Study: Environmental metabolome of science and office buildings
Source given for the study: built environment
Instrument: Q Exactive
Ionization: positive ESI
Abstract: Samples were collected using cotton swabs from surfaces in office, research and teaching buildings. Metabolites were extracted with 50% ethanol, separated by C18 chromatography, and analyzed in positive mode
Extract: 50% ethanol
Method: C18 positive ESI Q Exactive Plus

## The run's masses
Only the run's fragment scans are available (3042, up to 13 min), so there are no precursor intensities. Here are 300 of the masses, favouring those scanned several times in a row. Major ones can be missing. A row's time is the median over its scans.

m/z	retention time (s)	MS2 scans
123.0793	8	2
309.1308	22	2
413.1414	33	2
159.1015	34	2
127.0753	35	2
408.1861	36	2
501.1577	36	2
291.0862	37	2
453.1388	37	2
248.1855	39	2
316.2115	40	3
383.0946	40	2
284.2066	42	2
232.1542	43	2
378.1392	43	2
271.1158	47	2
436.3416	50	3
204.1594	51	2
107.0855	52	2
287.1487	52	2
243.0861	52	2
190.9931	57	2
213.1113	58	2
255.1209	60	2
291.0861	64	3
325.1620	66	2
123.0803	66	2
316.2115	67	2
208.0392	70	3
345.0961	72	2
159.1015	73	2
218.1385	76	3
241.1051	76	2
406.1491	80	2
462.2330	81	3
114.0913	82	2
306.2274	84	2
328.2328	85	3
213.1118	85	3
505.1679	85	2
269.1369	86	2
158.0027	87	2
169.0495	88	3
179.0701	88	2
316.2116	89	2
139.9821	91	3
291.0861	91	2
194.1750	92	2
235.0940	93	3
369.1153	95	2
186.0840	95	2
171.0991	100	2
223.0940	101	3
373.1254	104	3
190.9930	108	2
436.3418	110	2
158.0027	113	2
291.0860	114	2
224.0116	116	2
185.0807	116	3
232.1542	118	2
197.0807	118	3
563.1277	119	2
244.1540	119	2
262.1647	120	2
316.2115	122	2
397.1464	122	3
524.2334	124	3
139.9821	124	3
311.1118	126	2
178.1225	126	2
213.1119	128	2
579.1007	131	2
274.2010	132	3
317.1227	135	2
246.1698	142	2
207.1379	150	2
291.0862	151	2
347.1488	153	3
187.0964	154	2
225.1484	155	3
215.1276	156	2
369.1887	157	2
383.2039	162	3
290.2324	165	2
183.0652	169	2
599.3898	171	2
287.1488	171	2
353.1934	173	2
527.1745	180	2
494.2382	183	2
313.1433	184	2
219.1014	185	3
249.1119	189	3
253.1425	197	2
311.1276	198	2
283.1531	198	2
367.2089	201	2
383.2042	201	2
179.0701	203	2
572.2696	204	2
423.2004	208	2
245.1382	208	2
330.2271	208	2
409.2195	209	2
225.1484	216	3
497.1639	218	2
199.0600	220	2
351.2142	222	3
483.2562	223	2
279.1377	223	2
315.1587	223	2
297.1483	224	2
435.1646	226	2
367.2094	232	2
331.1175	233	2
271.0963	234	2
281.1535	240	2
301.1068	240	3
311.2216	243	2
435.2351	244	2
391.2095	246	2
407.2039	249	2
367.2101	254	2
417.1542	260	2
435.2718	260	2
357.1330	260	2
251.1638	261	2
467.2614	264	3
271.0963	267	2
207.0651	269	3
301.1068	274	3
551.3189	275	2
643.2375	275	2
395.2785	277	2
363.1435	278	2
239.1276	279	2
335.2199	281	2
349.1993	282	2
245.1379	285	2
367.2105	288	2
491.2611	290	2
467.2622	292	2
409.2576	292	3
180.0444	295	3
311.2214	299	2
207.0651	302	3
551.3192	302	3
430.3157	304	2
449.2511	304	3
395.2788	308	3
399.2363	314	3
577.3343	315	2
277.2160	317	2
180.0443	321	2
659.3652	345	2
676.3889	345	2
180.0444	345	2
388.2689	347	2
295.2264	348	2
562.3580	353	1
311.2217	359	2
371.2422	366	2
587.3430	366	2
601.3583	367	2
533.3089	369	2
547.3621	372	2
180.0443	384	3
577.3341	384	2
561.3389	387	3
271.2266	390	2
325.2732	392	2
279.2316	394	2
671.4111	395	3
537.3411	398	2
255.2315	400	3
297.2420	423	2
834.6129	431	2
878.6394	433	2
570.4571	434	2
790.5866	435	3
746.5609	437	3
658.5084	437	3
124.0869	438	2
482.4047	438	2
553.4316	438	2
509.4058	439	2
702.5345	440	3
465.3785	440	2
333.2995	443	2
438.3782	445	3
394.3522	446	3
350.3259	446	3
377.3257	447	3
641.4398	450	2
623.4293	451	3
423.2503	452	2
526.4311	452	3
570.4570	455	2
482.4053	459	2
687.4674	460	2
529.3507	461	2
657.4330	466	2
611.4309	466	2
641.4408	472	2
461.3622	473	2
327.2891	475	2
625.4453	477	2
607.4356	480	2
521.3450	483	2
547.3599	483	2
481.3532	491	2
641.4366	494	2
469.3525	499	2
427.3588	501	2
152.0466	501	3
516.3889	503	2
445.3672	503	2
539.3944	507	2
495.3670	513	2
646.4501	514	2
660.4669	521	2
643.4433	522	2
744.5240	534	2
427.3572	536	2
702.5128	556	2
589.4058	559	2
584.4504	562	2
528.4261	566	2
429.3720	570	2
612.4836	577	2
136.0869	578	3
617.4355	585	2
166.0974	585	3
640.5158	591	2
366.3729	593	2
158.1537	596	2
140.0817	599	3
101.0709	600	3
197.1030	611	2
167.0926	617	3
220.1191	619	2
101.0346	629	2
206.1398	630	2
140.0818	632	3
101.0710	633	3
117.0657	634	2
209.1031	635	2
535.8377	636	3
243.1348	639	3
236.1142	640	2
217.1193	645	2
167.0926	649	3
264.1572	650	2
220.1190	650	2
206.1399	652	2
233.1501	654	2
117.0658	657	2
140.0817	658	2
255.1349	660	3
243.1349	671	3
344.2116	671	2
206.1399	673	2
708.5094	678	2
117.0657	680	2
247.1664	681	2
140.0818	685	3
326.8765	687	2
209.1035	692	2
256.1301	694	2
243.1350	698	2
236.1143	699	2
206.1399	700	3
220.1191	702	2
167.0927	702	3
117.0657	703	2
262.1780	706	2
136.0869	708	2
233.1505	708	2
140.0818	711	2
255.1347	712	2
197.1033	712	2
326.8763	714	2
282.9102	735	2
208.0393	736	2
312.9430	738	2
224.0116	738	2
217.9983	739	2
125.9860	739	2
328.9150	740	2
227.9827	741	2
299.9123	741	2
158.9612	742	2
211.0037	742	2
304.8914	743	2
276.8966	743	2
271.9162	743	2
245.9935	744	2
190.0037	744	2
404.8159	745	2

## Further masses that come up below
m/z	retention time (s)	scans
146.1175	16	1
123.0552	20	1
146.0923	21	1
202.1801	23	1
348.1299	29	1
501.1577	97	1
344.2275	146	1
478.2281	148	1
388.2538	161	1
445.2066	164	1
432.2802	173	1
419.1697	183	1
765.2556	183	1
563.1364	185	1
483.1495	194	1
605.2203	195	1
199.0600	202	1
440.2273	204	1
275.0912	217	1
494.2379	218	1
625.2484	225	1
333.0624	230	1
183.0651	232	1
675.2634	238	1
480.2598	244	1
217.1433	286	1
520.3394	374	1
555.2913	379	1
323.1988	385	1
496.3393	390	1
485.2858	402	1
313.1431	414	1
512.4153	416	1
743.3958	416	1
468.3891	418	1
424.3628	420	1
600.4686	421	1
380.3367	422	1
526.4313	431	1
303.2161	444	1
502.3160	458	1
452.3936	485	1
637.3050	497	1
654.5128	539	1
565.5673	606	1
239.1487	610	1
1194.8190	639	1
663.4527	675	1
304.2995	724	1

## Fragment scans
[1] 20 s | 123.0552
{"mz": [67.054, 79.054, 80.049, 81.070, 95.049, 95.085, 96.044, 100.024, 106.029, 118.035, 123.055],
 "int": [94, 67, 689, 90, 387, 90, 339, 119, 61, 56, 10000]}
Likely Nicotinamide, NC(=O)c1cccnc1 (C6H6N2O, [M+H]+). Estimated probability 0.83. Class: Pyridines and derivatives.
Peak assignments:
- 123.055: C6H7N2O+ (precursor)
- 106.029: C6H4NO+ (loss of NH3)
- 96.044: C5H6NO+ (loss of HCN)
- 80.049: C5H6N+ (loss of HNCO)
- 67.054: C5H7+ (loss of CN2O)
Structure candidates for C6H6N2O [M+H]+, most likely first:
- Nicotinamide, NC(=O)c1cccnc1: 0.83
- other: 0.17

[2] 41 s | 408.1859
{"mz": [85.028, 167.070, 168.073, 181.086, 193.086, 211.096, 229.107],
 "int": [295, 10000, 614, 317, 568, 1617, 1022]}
[M+NH4]+ of C17H26O10; a weak lead is COc1cc(CC(O)CO)cc(OC)c1OC1OC(CO)C(O)C(O)C1O or something close to it. Estimated probability 0.53.
Peak assignments:
- 229.107: C11H17O5+
- 211.096: C11H15O4+
- 193.086: C11H13O3+
- 167.070: C9H11O3+

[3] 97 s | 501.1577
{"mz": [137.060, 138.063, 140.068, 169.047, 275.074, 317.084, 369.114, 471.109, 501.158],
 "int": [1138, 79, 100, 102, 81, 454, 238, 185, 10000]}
[M+Na]+ of C20H30O13; a weak lead is Kelampayoside A, COc1cc(OC2OC(COC3OCC(O)(CO)C3O)C(O)C(O)C2O)cc(OC)c1OC or something close to it. Estimated probability 0.61.
Peak assignments:
- 501.158: C20H30NaO13+ (precursor)
- 369.114: C15H22NaO9+
- 317.084: C11H18NaO9+
- 275.074: C9H16NaO8+
- 169.047: C6H10NaO4+
- 137.060: C8H9O2+
Structure candidates for C20H30O13 [M+Na]+, most likely first:
- Kelampayoside A, COc1cc(OC2OC(COC3OCC(O)(CO)C3O)C(O)C(O)C2O)cc(OC)c1OC: 0.10
- COc1cc(OC2OC(COC3OCC(O)C(O)C3O)C(O)C(O)C2O)cc(OC)c1OC: 0.05
- other: 0.85

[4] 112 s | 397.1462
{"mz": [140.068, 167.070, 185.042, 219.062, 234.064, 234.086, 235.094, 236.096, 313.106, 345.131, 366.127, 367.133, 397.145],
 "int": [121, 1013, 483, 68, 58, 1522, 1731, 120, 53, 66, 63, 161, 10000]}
[M+Na]+ of C17H26O9; a weak lead is Dihydrosyringin, COc1cc(CCCO)cc(OC)c1OC1OC(CO)C(O)C(O)C1O or something close to it. Estimated probability 0.51.
Peak assignments:
- 397.145: C17H26NaO9+ (precursor)
- 235.094: C11H16NaO4+
- 234.086: C11H15NaO4+•
- 185.042: C6H10NaO5+
- 167.070: C9H11O3+
Structure candidates for C17H26O9 [M+Na]+, most likely first:
- Dihydrosyringin, COc1cc(CCCO)cc(OC)c1OC1OC(CO)C(O)C(O)C1O: 0.41
- other: 0.59

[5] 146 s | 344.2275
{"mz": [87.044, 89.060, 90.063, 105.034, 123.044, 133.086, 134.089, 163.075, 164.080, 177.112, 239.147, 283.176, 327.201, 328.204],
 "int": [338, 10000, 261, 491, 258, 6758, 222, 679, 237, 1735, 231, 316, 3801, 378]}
Best structure, with high confidence: heptaethylene glycol, OCCOCCOCCOCCOCCOCCOCCO (C14H30O8, [M+NH4]+). Estimated probability 0.96. Class: Organooxygen compounds.
Peak assignments:
- 327.201: C14H31O8+ (loss of NH3)
- 177.112: C8H17O4+
- 163.075: C10H11O2+
- 133.086: C6H13O3+
- 105.034: C7H5O+
- 89.060: C4H9O2+
Structure candidates for C14H30O8 [M+NH4]+, most likely first:
- heptaethylene glycol, OCCOCCOCCOCCOCCOCCOCCO: 0.96
- other: 0.04

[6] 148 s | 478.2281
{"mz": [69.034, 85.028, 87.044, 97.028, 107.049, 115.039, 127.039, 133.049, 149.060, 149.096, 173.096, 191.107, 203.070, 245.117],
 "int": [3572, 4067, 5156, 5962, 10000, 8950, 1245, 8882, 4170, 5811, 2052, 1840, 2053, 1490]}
C21H32O11, [M+NH4]+, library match (level 2). SMILES CC(CCc1ccc(O)cc1)OC1OC(COC2OCC(O)(CO)C2O)C(O)C(O)C1O Regioisomers cannot be ruled out by MS2.
Peak assignments:
- 245.117: C15H17O3+
- 203.070: C12H11O3+
- 191.107: C12H15O2+
- 173.096: C12H13O+
- 149.096: C10H13O+
- 149.060: C9H9O2+
- 133.049: C5H9O4+
- 127.039: C6H7O3+
- 115.039: C5H7O3+
- 107.049: C7H7O+
- 97.028: C5H5O2+
- 87.044: C4H7O2+
- 85.028: C4H5O2+
- 69.034: C4H5O+

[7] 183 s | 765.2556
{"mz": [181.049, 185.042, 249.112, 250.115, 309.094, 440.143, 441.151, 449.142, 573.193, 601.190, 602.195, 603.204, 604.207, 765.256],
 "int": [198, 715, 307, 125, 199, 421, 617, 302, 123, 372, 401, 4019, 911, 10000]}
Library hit: Eleutheroside E; C34H46O18; [M+Na]+; COc1cc(C2OCC3C(c4cc(OC)c(OC5OC(CO)C(O)C(O)C5O)c(OC)c4)OCC23)cc(OC)c1OC1OC(CO)C(O)C(O)C1O. Isomers are not excluded.
Peak assignments:
- 765.256: C34H46NaO18+ (precursor)
- 603.204: C28H36NaO13+
- 601.190: C28H34NaO13+
- 573.193: C27H34NaO12+
- 449.142: C20H26NaO10+
- 441.151: C22H26NaO8+
- 440.143: C22H25NaO8+•
- 309.094: C13H18NaO7+
- 185.042: C6H10NaO5+
- 181.049: C9H9O4+

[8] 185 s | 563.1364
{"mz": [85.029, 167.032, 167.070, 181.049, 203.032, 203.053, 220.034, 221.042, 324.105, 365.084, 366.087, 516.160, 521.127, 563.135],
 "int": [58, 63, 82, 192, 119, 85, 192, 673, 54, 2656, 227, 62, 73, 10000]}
[M+Na]+ of C24H28O14; a weak lead is COc1cc(C(=O)OCC2OC(Oc3c(OC)cc(C(=O)O)cc3OC)C(O)C(O)C2O)cc(OC)c1O or something close to it. Estimated probability 0.52.
Peak assignments:
- 563.135: C24H28NaO14+ (precursor)
- 365.084: C15H18NaO9+
- 221.042: C9H10NaO5+
- 203.032: C9H8NaO4+
- 181.049: C9H9O4+
Structure candidates for C24H28O14 [M+Na]+, most likely first:
- COc1cc(C(=O)OCC2OC(Oc3c(OC)cc(C(=O)O)cc3OC)C(O)C(O)C2O)cc(OC)c1O: 0.38
- COc1cc(C(=O)OCC2OC(OC(=O)c3cc(OC)c(O)c(OC)c3)C(O)C(O)C2O)cc(OC)c1O: 0.21
- other: 0.41

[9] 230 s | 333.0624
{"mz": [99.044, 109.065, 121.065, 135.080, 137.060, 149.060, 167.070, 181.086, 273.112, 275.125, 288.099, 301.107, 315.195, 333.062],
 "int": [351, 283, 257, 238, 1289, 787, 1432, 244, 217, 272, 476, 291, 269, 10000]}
Likely Sulfadimethoxine, COc1cc(NS(=O)(=O)c2ccc(N)cc2)nc(OC)n1 (C12H14N4O4S, [M+Na]+). Estimated probability 0.74. Class: Benzene and substituted derivatives. Another ion of the same compound would help confirm this.
Peak assignments:
- 333.062: C12H14N4NaO4S+ (precursor)
- 181.086: C10H13O3+
- 167.070: C9H11O3+
- 149.060: C9H9O2+
- 137.060: C8H9O2+
- 135.080: C9H11O+
- 121.065: C8H9O+
- 109.065: C7H9O+
- 99.044: C5H7O2+

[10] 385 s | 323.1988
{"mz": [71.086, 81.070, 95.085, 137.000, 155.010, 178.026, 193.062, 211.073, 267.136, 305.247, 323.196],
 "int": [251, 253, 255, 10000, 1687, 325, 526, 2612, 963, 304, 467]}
Likely butyl 3-dibutoxyphosphorylpropanoate, CCCCOC(=O)CCP(=O)(OCCCC)OCCCC (C15H31O5P, [M+H]+). Estimated probability 0.72. Class: Organic phosphonic acids and derivatives.
Peak assignments:
- 323.196: C15H32O5P+ (precursor)
- 267.136: C11H24O5P+ (loss of C4H8)
- 211.073: C7H16O5P+
- 193.062: C7H14O4P+
- 155.010: C3H8O5P+
- 137.000: C3H6O4P+
Structure candidates for C15H31O5P [M+H]+, most likely first:
- butyl 3-dibutoxyphosphorylpropanoate, CCCCOC(=O)CCP(=O)(OCCCC)OCCCC: 0.72
- other: 0.28

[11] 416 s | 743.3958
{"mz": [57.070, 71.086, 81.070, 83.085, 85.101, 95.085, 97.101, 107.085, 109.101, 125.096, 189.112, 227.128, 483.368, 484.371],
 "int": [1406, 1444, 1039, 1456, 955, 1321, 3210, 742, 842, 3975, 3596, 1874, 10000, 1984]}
A weak lead: PI 25:1;O2, C34H63O15P, [M+H]+. Estimated probability 0.65.
Peak assignments:
- 483.368: C28H51O6+
- 227.128: C12H19O4+
- 189.112: C9H17O4+
- 109.101: C8H13+
- 107.085: C8H11+
- 97.101: C7H13+
- 95.085: C7H11+
- 85.101: C6H13+
- 83.085: C6H11+
- 81.070: C6H9+
- 71.086: C5H11+
- 57.070: C4H9+

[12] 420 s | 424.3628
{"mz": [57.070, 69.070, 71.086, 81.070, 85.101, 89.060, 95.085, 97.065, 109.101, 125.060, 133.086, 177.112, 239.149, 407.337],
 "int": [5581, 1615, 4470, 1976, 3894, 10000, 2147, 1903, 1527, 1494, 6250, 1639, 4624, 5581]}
[M+NH4]+ of C22H46O6; a weak lead is Laureth-5, CCCCCCCCCCCCOCCOCCOCCOCCOCCO or something close to it. Estimated probability 0.53. Class: Organooxygen compounds.
Peak assignments:
- 407.337: C22H47O6+ (loss of NH3)
- 239.149: C10H23O6+
- 125.060: C7H9O2+
- 109.101: C8H13+
- 97.065: C6H9O+
- 95.085: C7H11+
- 85.101: C6H13+
- 81.070: C6H9+
- 71.086: C5H11+
- 69.070: C5H9+
- 57.070: C4H9+

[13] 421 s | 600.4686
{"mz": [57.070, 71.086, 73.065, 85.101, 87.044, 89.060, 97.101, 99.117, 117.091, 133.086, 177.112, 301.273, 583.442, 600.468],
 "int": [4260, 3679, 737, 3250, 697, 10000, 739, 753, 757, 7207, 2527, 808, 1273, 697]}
Putatively Polidocanol (C30H62O10, [M+NH4]+): CCCCCCCCCCCCOCCOCCOCCOCCOCCOCCOCCOCCOCCO Chain, branch and double-bond positions are not determined. Compound class: Organic oxygen compounds > Organooxygen compounds.
Peak assignments:
- 600.468: C30H66NO10+ (precursor)
- 583.442: C30H63O10+ (loss of NH3)
- 301.273: C18H37O3+
- 177.112: C8H17O4+
- 133.086: C6H13O3+
- 117.091: C6H13O2+
- 99.117: C7H15+
- 97.101: C7H13+
- 89.060: C4H9O2+
- 87.044: C4H7O2+
- 85.101: C6H13+
- 73.065: C4H9O+
- 71.086: C5H11+
- 57.070: C4H9+

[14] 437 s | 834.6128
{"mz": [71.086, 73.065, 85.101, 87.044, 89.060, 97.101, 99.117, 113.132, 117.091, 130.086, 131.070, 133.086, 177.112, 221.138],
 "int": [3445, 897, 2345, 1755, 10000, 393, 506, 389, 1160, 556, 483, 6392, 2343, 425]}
[M+NH4]+ of C41H84O15; a weak lead is CCCCCCCCCCCCCOCCOCCOCCOCCOCCOCCOCCOCCOCCOCCOCCOCCOCCOCCO or something close to it. Estimated probability 0.51. Class: Organooxygen compounds.
Peak assignments:
- 221.138: C10H21O5+
- 177.112: C8H17O4+
- 133.086: C6H13O3+
- 131.070: C6H11O3+
- 117.091: C6H13O2+
- 99.117: C7H15+
- 89.060: C4H9O2+
- 87.044: C4H7O2+
- 85.101: C6H13+
- 73.065: C4H9O+
- 71.086: C5H11+
Structure candidates for C41H84O15 [M+NH4]+, most likely first:
- CCCCCCCCCCCCCOCCOCCOCCOCCOCCOCCOCCOCCOCCOCCOCCOCCOCCOCCO: 0.37
- CC(C)CCCCCCCCCCOCCOCCOCCOCCOCCOCCOCCOCCOCCOCCOCCOCCOCCOCCO: 0.05
- other: 0.58

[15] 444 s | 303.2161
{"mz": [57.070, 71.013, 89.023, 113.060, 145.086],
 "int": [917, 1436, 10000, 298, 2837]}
[M+H]+ of C16H30O5; best candidate, uncertain: dibutyl 2-butoxybutanedioate, CCCCOC(=O)CC(OCCCC)C(=O)OCCCC. Estimated probability 0.60.
Peak assignments:
- 145.086: C7H13O3+
- 89.023: C3H5O3+
- 71.013: C3H3O2+
- 57.070: C4H9+
Structure candidates for C16H30O5 [M+H]+, most likely first:
- dibutyl 2-butoxybutanedioate, CCCCOC(=O)CC(OCCCC)C(=O)OCCCC: 0.60
- bis(2-methylpropyl) 2-(2-methylpropoxy)butanedioate, CC(C)COC(=O)CC(OCC(C)C)C(=O)OCC(C)C: 0.09
- other: 0.31

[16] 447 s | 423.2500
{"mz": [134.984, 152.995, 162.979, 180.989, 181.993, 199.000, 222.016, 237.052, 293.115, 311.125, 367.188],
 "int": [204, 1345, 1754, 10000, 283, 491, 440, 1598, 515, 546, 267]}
Likely dibutyl 2-dibutoxyphosphorylbutanedioate, CCCCOC(=O)CC(C(=O)OCCCC)P(=O)(OCCCC)OCCCC (C20H39O7P, [M+H]+). Estimated probability 0.75.
Peak assignments:
- 311.125: C12H24O7P+
- 293.115: C12H22O6P+
- 237.052: C8H14O6P+
- 199.000: C4H8O7P+
- 180.989: C4H6O6P+
- 162.979: C4H4O5P+
- 152.995: C3H6O5P+
Structure candidates for C20H39O7P [M+H]+, most likely first:
- dibutyl 2-dibutoxyphosphorylbutanedioate, CCCCOC(=O)CC(C(=O)OCCCC)P(=O)(OCCCC)OCCCC: 0.75
- other: 0.25

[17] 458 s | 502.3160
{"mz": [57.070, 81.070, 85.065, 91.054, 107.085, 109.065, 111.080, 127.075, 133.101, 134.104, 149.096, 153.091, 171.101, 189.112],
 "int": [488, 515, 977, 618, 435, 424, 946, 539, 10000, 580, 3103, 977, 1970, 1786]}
[M+NH4]+ of C29H40O6; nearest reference CCCc1ccc(C2OC(CCC)C3OC(c4ccc(CCC)cc4)OC(C(O)CO)C3O2)cc1, or a close isomer.
Peak assignments:
- 189.112: C9H17O4+
- 171.101: C9H15O3+
- 153.091: C9H13O2+
- 149.096: C10H13O+
- 133.101: C10H13+
- 109.065: C7H9O+
- 91.054: C7H7+
- 85.065: C5H9O+

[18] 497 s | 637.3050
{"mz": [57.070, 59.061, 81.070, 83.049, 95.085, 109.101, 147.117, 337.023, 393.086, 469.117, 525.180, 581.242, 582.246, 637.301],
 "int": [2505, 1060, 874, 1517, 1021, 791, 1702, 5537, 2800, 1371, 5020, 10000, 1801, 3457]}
[M+H]+ of C33H50O8P2; best candidate, uncertain: CC(C)(C)c1ccc(OP2(=O)OCC3(CO2)COP(=O)(Oc2ccc(C(C)(C)C)cc2C(C)(C)C)OC3)c(C(C)(C)C)c1. Estimated probability 0.61.
Peak assignments:
- 637.301: C33H51O8P2+ (precursor)
- 581.242: C29H43O8P2+ (loss of C4H8)
- 525.180: C25H35O8P2+
- 469.117: C21H27O8P2+
- 393.086: C15H23O8P2+
- 337.023: C11H15O8P2+
- 147.117: C11H15+
- 109.101: C8H13+
- 95.085: C7H11+
- 83.049: C5H7O+
- 81.070: C6H9+
- 57.070: C4H9+
Structure candidates for C33H50O8P2 [M+H]+, most likely first:
- CC(C)(C)c1ccc(OP2(=O)OCC3(CO2)COP(=O)(Oc2ccc(C(C)(C)C)cc2C(C)(C)C)OC3)c(C(C)(C)C)c1: 0.61
- other: 0.39

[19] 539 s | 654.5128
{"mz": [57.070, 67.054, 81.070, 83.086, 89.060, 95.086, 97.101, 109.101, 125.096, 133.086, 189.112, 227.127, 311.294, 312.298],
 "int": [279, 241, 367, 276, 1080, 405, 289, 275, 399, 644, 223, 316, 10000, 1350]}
[M+NH4]+ of C34H68O10; probably CCCCCCCCCCCCCCCCCC(=O)OCCOCCOCCOCCOCCOCCOCCOCCO or a near isomer. Estimated probability 0.71. Class: Fatty Acyls.
Peak assignments:
- 311.294: C20H39O2+
- 95.086: C7H11+

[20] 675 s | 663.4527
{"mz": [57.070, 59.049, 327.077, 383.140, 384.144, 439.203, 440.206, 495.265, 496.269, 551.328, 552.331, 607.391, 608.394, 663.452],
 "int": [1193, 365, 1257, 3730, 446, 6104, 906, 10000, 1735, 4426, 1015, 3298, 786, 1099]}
[M+H]+ of Tris(2,4-di-tert-butylphenyl)phosphate (C42H63O4P); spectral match. CC(C)(C)c1ccc(OP(=O)(Oc2ccc(C(C)(C)C)cc2C(C)(C)C)Oc2ccc(C(C)(C)C)cc2C(C)(C)C)c(C(C)(C)C)c1. (Organic acids and derivatives / Organic phosphoric acids and derivatives).
Peak assignments:
- 663.452: C42H64O4P+ (precursor)
- 607.391: C38H56O4P+ (loss of C4H8)
- 551.328: C34H48O4P+
- 495.265: C30H40O4P+
- 439.203: C26H32O4P+
- 383.140: C22H24O4P+
- 327.077: C18H16O4P+

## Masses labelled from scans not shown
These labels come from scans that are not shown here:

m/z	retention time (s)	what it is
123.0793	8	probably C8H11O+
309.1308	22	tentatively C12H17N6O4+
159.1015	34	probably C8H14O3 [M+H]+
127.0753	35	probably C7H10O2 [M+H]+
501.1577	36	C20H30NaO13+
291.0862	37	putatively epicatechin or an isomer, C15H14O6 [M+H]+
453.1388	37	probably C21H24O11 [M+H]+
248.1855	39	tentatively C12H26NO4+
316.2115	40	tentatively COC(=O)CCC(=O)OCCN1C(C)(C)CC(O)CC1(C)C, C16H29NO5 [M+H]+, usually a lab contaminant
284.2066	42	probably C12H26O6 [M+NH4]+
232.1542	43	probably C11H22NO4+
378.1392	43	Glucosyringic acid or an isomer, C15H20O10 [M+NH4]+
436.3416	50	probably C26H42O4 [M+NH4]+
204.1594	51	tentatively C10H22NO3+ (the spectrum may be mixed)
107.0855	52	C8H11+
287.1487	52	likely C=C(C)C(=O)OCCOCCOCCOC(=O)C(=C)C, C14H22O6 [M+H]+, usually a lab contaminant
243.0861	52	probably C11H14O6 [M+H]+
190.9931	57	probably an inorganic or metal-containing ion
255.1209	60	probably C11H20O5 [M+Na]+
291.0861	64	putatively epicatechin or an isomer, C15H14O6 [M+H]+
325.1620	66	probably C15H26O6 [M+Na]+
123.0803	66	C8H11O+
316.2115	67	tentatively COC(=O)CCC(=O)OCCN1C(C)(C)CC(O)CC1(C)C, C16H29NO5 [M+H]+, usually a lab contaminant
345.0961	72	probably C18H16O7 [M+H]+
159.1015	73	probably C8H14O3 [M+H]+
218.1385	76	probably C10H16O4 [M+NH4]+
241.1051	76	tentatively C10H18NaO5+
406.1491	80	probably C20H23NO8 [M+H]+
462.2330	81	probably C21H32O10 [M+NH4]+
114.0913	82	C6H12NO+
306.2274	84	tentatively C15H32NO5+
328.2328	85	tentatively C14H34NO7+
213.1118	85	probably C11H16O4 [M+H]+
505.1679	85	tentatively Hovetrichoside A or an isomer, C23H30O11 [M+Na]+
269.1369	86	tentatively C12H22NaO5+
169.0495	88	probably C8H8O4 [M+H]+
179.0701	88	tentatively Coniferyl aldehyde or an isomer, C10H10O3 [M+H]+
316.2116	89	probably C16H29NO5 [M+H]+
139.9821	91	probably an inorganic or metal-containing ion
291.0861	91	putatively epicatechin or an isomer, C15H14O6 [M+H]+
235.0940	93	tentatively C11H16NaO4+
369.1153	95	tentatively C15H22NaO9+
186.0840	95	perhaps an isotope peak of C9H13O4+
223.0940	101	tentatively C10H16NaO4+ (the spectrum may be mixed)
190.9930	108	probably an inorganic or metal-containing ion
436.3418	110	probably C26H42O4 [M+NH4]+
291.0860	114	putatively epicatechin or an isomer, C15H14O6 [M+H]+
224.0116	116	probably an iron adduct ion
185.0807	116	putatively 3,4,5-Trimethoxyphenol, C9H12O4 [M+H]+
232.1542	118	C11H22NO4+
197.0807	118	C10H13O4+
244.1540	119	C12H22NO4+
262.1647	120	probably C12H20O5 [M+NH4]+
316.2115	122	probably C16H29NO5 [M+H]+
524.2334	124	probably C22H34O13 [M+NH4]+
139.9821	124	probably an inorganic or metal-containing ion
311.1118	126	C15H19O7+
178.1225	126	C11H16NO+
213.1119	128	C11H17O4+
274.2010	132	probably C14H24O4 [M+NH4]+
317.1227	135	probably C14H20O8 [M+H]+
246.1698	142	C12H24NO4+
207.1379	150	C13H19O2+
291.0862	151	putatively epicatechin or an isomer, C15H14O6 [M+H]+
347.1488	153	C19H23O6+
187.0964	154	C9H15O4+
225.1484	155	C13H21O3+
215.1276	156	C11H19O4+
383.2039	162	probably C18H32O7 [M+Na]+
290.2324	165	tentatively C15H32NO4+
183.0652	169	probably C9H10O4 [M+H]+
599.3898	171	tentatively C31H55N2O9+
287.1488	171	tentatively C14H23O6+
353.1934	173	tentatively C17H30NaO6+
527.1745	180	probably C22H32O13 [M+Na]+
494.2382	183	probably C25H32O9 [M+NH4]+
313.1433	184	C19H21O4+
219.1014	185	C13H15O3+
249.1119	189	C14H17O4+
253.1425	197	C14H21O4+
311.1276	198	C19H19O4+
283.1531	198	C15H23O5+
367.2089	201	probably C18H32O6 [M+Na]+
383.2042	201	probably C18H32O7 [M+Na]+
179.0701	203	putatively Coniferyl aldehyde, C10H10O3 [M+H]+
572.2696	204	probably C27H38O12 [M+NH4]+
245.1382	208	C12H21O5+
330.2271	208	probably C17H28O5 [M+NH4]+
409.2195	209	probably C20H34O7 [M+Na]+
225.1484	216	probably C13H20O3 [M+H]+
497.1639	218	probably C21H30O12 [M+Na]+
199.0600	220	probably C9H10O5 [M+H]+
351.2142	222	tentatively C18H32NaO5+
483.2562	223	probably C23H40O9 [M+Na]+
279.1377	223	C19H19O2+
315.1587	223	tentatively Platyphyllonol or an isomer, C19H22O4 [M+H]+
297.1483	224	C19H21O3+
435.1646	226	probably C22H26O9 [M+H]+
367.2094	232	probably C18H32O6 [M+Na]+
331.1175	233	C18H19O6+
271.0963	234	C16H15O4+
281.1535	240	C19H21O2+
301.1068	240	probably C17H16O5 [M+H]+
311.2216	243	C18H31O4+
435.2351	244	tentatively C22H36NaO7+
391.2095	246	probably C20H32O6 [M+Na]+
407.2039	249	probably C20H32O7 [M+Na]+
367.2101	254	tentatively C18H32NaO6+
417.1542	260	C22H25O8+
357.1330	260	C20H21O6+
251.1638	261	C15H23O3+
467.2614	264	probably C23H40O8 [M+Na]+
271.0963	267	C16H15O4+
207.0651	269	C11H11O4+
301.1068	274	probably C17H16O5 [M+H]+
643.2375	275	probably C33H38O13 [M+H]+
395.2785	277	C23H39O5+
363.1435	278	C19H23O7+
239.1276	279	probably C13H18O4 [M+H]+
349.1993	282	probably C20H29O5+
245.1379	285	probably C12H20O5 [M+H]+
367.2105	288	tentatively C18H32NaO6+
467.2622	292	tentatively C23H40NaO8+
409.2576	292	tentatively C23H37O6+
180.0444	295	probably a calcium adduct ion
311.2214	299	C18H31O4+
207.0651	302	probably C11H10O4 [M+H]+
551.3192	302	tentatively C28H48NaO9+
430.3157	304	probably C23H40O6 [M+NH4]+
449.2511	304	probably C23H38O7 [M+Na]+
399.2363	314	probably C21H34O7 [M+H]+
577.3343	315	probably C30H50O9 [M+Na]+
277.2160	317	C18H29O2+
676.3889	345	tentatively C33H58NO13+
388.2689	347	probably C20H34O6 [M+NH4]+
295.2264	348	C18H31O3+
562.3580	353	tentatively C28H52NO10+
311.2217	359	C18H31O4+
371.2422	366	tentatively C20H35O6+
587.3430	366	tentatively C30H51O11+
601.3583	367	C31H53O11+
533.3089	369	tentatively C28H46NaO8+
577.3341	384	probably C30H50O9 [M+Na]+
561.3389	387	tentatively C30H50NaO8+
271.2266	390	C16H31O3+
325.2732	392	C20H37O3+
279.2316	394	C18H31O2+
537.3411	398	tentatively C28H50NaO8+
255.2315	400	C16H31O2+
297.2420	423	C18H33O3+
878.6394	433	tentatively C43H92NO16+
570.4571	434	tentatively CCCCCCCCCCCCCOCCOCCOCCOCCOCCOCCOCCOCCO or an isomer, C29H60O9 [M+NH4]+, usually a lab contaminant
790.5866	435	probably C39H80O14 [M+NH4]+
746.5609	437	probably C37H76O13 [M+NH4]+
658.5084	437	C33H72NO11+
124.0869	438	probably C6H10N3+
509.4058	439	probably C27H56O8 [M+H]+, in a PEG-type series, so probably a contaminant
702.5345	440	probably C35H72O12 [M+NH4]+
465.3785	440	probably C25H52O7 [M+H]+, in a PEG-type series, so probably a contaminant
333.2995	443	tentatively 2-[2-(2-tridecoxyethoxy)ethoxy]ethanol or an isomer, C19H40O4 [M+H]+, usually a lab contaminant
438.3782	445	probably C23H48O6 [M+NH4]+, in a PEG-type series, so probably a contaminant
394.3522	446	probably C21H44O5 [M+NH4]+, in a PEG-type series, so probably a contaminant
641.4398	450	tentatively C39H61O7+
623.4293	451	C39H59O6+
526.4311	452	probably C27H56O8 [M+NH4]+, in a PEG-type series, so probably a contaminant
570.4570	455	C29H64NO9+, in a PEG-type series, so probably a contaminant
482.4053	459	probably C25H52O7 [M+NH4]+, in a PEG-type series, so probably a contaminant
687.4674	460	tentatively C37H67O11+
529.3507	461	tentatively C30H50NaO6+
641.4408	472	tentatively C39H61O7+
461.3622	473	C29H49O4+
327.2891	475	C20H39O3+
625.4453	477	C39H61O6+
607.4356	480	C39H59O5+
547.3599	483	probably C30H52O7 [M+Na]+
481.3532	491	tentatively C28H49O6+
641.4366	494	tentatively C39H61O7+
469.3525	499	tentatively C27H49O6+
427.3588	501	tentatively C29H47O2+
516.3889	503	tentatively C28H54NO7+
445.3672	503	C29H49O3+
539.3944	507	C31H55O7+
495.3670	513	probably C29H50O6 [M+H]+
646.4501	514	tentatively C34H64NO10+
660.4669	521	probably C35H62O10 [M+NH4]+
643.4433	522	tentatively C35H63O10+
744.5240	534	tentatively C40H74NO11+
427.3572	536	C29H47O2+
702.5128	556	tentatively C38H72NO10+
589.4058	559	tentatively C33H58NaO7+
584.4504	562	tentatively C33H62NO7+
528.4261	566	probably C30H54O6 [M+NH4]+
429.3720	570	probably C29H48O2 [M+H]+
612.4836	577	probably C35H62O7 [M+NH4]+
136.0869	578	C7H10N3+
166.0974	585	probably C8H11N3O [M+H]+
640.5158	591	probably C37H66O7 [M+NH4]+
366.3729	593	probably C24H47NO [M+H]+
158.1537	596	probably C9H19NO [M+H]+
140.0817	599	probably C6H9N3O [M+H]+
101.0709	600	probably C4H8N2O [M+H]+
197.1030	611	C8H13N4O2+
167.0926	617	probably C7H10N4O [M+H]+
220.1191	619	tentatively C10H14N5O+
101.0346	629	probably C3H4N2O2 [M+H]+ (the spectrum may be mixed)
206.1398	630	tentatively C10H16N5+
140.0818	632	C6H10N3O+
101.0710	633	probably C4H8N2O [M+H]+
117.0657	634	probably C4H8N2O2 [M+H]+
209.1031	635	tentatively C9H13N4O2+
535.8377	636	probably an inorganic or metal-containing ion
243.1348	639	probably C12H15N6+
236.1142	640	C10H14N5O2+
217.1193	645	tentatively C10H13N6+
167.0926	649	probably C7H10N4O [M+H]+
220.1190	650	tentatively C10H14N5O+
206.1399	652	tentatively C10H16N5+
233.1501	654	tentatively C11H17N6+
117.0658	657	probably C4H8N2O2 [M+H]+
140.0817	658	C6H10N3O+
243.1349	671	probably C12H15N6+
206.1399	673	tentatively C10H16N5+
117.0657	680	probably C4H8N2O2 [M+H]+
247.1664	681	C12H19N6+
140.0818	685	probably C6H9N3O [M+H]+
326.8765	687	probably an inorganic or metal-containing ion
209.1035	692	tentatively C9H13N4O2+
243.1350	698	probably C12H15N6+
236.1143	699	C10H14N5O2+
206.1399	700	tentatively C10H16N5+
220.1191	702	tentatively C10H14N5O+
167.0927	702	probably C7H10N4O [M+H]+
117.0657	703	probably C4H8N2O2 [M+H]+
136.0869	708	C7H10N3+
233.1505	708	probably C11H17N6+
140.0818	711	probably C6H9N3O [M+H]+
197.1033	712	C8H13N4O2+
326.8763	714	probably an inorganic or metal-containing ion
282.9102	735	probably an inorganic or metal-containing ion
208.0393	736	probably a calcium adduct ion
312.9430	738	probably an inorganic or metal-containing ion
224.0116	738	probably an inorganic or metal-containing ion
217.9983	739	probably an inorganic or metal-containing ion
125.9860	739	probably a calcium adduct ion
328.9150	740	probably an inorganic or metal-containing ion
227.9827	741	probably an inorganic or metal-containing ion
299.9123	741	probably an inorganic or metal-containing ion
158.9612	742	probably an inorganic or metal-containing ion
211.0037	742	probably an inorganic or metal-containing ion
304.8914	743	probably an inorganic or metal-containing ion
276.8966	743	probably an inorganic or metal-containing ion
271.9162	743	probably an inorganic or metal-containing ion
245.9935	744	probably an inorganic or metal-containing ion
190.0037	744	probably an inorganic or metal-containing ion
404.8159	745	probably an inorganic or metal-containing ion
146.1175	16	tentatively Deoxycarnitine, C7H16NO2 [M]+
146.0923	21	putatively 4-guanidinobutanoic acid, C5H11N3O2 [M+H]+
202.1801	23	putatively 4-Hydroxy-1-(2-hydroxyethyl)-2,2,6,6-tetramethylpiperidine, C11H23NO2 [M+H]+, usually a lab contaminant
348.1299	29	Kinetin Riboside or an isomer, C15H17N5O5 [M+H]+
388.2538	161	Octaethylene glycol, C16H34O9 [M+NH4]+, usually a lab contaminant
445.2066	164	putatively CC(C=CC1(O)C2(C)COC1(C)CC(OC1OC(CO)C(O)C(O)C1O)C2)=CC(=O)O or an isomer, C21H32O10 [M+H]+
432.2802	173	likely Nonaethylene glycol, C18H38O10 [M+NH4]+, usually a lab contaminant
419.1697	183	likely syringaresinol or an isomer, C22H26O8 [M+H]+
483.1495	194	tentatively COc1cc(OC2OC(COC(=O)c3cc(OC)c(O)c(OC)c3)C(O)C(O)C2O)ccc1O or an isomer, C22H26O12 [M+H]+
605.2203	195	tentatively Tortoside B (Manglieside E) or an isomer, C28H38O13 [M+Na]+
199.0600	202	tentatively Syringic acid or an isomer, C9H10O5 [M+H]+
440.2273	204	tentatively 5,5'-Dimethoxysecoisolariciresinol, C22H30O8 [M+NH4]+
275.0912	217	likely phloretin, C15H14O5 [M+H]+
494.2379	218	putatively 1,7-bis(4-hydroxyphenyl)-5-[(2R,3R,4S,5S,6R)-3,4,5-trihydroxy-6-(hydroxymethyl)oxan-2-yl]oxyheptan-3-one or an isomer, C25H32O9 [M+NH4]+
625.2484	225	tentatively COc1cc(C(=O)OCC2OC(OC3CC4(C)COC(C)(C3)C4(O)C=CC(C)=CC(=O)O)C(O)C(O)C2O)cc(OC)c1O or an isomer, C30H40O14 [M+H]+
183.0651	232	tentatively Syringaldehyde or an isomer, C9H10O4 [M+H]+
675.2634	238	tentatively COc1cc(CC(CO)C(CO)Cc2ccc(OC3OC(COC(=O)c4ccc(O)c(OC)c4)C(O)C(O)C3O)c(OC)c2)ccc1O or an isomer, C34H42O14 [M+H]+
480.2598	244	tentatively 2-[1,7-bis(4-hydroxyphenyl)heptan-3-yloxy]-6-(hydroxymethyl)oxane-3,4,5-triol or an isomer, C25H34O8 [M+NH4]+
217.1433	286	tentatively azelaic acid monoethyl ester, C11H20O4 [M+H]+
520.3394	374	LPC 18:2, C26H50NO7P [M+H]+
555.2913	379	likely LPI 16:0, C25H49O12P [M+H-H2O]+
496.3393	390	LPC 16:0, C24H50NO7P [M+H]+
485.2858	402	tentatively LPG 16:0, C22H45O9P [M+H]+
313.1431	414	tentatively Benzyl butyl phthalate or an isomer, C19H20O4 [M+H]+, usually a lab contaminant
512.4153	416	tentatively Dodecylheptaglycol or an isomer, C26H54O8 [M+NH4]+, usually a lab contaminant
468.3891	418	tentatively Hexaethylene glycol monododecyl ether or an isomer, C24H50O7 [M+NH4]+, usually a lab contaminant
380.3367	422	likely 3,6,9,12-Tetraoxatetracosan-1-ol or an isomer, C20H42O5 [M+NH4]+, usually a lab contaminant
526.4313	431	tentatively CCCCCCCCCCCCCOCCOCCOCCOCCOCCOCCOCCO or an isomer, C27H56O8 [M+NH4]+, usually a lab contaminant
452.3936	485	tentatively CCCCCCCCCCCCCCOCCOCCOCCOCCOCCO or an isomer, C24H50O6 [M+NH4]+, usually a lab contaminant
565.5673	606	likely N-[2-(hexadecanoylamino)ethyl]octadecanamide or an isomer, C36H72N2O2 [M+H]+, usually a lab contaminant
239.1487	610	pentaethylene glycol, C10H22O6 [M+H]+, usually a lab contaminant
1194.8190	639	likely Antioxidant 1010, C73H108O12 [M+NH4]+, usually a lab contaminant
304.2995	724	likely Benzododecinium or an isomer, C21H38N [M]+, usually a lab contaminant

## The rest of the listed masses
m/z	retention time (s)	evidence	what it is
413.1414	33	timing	probably [M+Na]+ of the molecule that gives 408.1861 (tentatively COc1cc(CC(O)CO)cc(OC)c1OC1OC(CO)C(O)C(O)C1O or an isomer)
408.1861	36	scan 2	tentatively COc1cc(CC(O)CO)cc(OC)c1OC1OC(CO)C(O)C(O)C1O or an isomer, C17H26O10 [M+NH4]+
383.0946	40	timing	probably [M+Na]+ of the molecule that gives 378.1392 (Glucosyringic acid or an isomer)
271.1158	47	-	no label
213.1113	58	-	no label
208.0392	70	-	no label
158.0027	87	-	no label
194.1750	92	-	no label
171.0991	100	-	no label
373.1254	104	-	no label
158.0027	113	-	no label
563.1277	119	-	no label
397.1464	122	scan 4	tentatively Dihydrosyringin or an isomer, C17H26O9 [M+Na]+
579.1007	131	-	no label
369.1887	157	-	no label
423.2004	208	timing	probably [M+H]+ of the molecule that gives 440.2273 (tentatively 5,5'-Dimethoxysecoisolariciresinol)
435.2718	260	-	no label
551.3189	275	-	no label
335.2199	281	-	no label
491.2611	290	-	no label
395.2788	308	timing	probably [M+H-H2O]+ of the molecule that gives 430.3157 (C23H40O6)
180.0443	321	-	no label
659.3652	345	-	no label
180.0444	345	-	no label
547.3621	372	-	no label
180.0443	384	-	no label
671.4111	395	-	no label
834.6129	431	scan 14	tentatively CCCCCCCCCCCCCOCCOCCOCCOCCOCCOCCOCCOCCOCCOCCOCCOCCOCCOCCO or an isomer, C41H84O15 [M+NH4]+, usually a lab contaminant
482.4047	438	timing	probably [M+NH4]+ of the molecule that gives 465.3785 (C25H52O7), in a PEG-type series, so probably a contaminant
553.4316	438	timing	probably [M+H]+ of the molecule that gives 570.4571 (tentatively CCCCCCCCCCCCCOCCOCCOCCOCCOCCOCCOCCOCCO or an isomer), usually a lab contaminant
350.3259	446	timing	probably [M+NH4]+ of the molecule that gives 333.2995 (tentatively 2-[2-(2-tridecoxyethoxy)ethoxy]ethanol or an isomer), usually a lab contaminant
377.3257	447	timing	probably [M+H]+ of the molecule that gives 394.3522 (C21H44O5), in a PEG-type series, so probably a contaminant
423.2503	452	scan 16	likely dibutyl 2-dibutoxyphosphorylbutanedioate, C20H39O7P [M+H]+, usually a lab contaminant
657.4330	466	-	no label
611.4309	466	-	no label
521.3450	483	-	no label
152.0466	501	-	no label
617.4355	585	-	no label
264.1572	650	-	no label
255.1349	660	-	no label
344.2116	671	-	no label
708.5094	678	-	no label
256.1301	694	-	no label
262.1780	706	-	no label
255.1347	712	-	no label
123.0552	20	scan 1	likely Nicotinamide, C6H6N2O [M+H]+
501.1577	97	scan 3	tentatively Kelampayoside A or an isomer, C20H30O13 [M+Na]+
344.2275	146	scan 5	heptaethylene glycol, C14H30O8 [M+NH4]+, usually a lab contaminant
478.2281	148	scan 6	putatively CC(CCc1ccc(O)cc1)OC1OC(COC2OCC(O)(CO)C2O)C(O)C(O)C1O or an isomer, C21H32O11 [M+NH4]+
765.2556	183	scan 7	putatively Eleutheroside E or an isomer, C34H46O18 [M+Na]+
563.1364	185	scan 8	tentatively COc1cc(C(=O)OCC2OC(Oc3c(OC)cc(C(=O)O)cc3OC)C(O)C(O)C2O)cc(OC)c1O or an isomer, C24H28O14 [M+Na]+
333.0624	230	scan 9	likely Sulfadimethoxine, C12H14N4O4S [M+Na]+, often an added standard
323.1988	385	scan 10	likely butyl 3-dibutoxyphosphorylpropanoate, C15H31O5P [M+H]+, usually a lab contaminant
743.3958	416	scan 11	tentatively PI 25:1;O2, C34H63O15P [M+H]+
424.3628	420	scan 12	tentatively Laureth-5 or an isomer, C22H46O6 [M+NH4]+, usually a lab contaminant
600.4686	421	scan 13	putatively Polidocanol or an isomer, C30H62O10 [M+NH4]+, usually a lab contaminant
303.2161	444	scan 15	tentatively dibutyl 2-butoxybutanedioate, C16H30O5 [M+H]+, usually a lab contaminant
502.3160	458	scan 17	tentatively CCCc1ccc(C2OC(C(O)CO)C3OC(c4ccc(CCC)cc4)OC(CCC)C3O2)cc1 or an isomer, C29H40O6 [M+NH4]+
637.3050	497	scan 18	tentatively CC(C)(C)c1ccc(OP2(=O)OCC3(CO2)COP(=O)(Oc2ccc(C(C)(C)C)cc2C(C)(C)C)OC3)c(C(C)(C)C)c1, C33H50O8P2 [M+H]+, usually a lab contaminant
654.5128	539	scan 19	likely CCCCCCCCCCCCCCCCCC(=O)OCCOCCOCCOCCOCCOCCOCCOCCO or an isomer, C34H68O10 [M+NH4]+, usually a lab contaminant
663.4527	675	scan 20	putatively Tris(2,4-di-tert-butylphenyl)phosphate, C42H63O4P [M+H]+, usually a lab contaminant

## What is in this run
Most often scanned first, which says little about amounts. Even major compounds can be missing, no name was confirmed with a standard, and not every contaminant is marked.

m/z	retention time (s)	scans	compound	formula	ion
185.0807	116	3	putatively 3,4,5-Trimethoxyphenol	C9H12O4	[M+H]+
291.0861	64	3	putatively epicatechin or an isomer	C15H14O6	[M+H]+
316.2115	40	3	tentatively COC(=O)CCC(=O)OCCN1C(C)(C)CC(O)CC1(C)C, usually a lab contaminant	C16H29NO5	[M+H]+
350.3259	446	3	tentatively 2-[2-(2-tridecoxyethoxy)ethoxy]ethanol or an isomer, usually a lab contaminant	C19H40O4	probably [M+NH4]+
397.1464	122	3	tentatively Dihydrosyringin or an isomer	C17H26O9	[M+Na]+
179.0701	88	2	tentatively Coniferyl aldehyde or an isomer	C10H10O3	[M+H]+
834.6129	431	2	tentatively CCCCCCCCCCCCCOCCOCCOCCOCCOCCOCCOCCOCCOCCOCCOCCOCCOCCOCCO or an isomer, usually a lab contaminant	C41H84O15	[M+NH4]+
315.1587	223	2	tentatively Platyphyllonol or an isomer	C19H22O4	[M+H]+
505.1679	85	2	tentatively Hovetrichoside A or an isomer	C23H30O11	[M+Na]+
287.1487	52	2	likely C=C(C)C(=O)OCCOCCOCCOC(=O)C(=C)C, usually a lab contaminant	C14H22O6	[M+H]+
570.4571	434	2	tentatively CCCCCCCCCCCCCOCCOCCOCCOCCOCCOCCOCCOCCO or an isomer, usually a lab contaminant	C29H60O9	[M+NH4]+
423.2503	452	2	likely dibutyl 2-dibutoxyphosphorylbutanedioate, usually a lab contaminant	C20H39O7P	[M+H]+
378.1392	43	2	Glucosyringic acid or an isomer	C15H20O10	[M+NH4]+
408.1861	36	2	tentatively COc1cc(CC(O)CO)cc(OC)c1OC1OC(CO)C(O)C(O)C1O or an isomer	C17H26O10	[M+NH4]+
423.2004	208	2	tentatively 5,5'-Dimethoxysecoisolariciresinol	C22H30O8	probably [M+H]+
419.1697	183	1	likely syringaresinol or an isomer	C22H26O8	[M+H]+
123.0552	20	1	likely Nicotinamide	C6H6N2O	[M+H]+
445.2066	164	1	putatively CC(C=CC1(O)C2(C)COC1(C)CC(OC1OC(CO)C(O)C(O)C1O)C2)=CC(=O)O or an isomer	C21H32O10	[M+H]+
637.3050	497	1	tentatively CC(C)(C)c1ccc(OP2(=O)OCC3(CO2)COP(=O)(Oc2ccc(C(C)(C)C)cc2C(C)(C)C)OC3)c(C(C)(C)C)c1, usually a lab contaminant	C33H50O8P2	[M+H]+
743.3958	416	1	tentatively PI 25:1;O2	C34H63O15P	[M+H]+
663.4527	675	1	putatively Tris(2,4-di-tert-butylphenyl)phosphate, usually a lab contaminant	C42H63O4P	[M+H]+
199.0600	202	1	tentatively Syringic acid or an isomer	C9H10O5	[M+H]+
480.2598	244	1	tentatively 2-[1,7-bis(4-hydroxyphenyl)heptan-3-yloxy]-6-(hydroxymethyl)oxane-3,4,5-triol or an isomer	C25H34O8	[M+NH4]+
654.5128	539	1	likely CCCCCCCCCCCCCCCCCC(=O)OCCOCCOCCOCCOCCOCCOCCOCCO or an isomer, usually a lab contaminant	C34H68O10	[M+NH4]+
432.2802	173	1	likely Nonaethylene glycol, usually a lab contaminant	C18H38O10	[M+NH4]+
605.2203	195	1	tentatively Tortoside B (Manglieside E) or an isomer	C28H38O13	[M+Na]+
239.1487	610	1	pentaethylene glycol, usually a lab contaminant	C10H22O6	[M+H]+
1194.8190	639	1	likely Antioxidant 1010, usually a lab contaminant	C73H108O12	[M+NH4]+
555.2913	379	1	likely LPI 16:0	C25H49O12P	[M+H-H2O]+
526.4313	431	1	tentatively CCCCCCCCCCCCCOCCOCCOCCOCCOCCOCCOCCO or an isomer, usually a lab contaminant	C27H56O8	[M+NH4]+
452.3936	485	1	tentatively CCCCCCCCCCCCCCOCCOCCOCCOCCOCCO or an isomer, usually a lab contaminant	C24H50O6	[M+NH4]+
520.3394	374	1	LPC 18:2	C26H50NO7P	[M+H]+
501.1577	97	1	tentatively Kelampayoside A or an isomer	C20H30O13	[M+Na]+
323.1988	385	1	likely butyl 3-dibutoxyphosphorylpropanoate, usually a lab contaminant	C15H31O5P	[M+H]+
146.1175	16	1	tentatively Deoxycarnitine	C7H16NO2	[M]+
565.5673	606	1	likely N-[2-(hexadecanoylamino)ethyl]octadecanamide or an isomer, usually a lab contaminant	C36H72N2O2	[M+H]+
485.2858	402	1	tentatively LPG 16:0	C22H45O9P	[M+H]+
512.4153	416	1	tentatively Dodecylheptaglycol or an isomer, usually a lab contaminant	C26H54O8	[M+NH4]+
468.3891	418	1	tentatively Hexaethylene glycol monododecyl ether or an isomer, usually a lab contaminant	C24H50O7	[M+NH4]+
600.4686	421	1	putatively Polidocanol or an isomer, usually a lab contaminant	C30H62O10	[M+NH4]+
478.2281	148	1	putatively CC(CCc1ccc(O)cc1)OC1OC(COC2OCC(O)(CO)C2O)C(O)C(O)C1O or an isomer	C21H32O11	[M+NH4]+
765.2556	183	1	putatively Eleutheroside E or an isomer	C34H46O18	[M+Na]+
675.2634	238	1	tentatively COc1cc(CC(CO)C(CO)Cc2ccc(OC3OC(COC(=O)c4ccc(O)c(OC)c4)C(O)C(O)C3O)c(OC)c2)ccc1O or an isomer	C34H42O14	[M+H]+
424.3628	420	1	tentatively Laureth-5 or an isomer, usually a lab contaminant	C22H46O6	[M+NH4]+
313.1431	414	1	tentatively Benzyl butyl phthalate or an isomer, usually a lab contaminant	C19H20O4	[M+H]+
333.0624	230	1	likely Sulfadimethoxine, often an added standard	C12H14N4O4S	[M+Na]+
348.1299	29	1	Kinetin Riboside or an isomer	C15H17N5O5	[M+H]+
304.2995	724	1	likely Benzododecinium or an isomer, usually a lab contaminant	C21H38N	[M]+
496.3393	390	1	LPC 16:0	C24H50NO7P	[M+H]+
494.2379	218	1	putatively 1,7-bis(4-hydroxyphenyl)-5-[(2R,3R,4S,5S,6R)-3,4,5-trihydroxy-6-(hydroxymethyl)oxan-2-yl]oxyheptan-3-one or an isomer	C25H32O9	[M+NH4]+
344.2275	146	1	heptaethylene glycol, usually a lab contaminant	C14H30O8	[M+NH4]+
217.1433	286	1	tentatively azelaic acid monoethyl ester	C11H20O4	[M+H]+
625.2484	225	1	tentatively COc1cc(C(=O)OCC2OC(OC3CC4(C)COC(C)(C3)C4(O)C=CC(C)=CC(=O)O)C(O)C(O)C2O)cc(OC)c1O or an isomer	C30H40O14	[M+H]+
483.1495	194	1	tentatively COc1cc(OC2OC(COC(=O)c3cc(OC)c(O)c(OC)c3)C(O)C(O)C2O)ccc1O or an isomer	C22H26O12	[M+H]+
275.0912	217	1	likely phloretin	C15H14O5	[M+H]+
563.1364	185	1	tentatively COc1cc(C(=O)OCC2OC(Oc3c(OC)cc(C(=O)O)cc3OC)C(O)C(O)C2O)cc(OC)c1O or an isomer	C24H28O14	[M+Na]+
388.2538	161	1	Octaethylene glycol, usually a lab contaminant	C16H34O9	[M+NH4]+
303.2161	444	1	tentatively dibutyl 2-butoxybutanedioate, usually a lab contaminant	C16H30O5	[M+H]+
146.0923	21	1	putatively 4-guanidinobutanoic acid	C5H11N3O2	[M+H]+
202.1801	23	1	putatively 4-Hydroxy-1-(2-hydroxyethyl)-2,2,6,6-tetramethylpiperidine, usually a lab contaminant	C11H23NO2	[M+H]+
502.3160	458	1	tentatively CCCc1ccc(C2OC(C(O)CO)C3OC(c4ccc(CCC)cc4)OC(CCC)C3O2)cc1 or an isomer	C29H40O6	[M+NH4]+
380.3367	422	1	likely 3,6,9,12-Tetraoxatetracosan-1-ol or an isomer, usually a lab contaminant	C20H42O5	[M+NH4]+
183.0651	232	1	tentatively Syringaldehyde or an isomer	C9H10O4	[M+H]+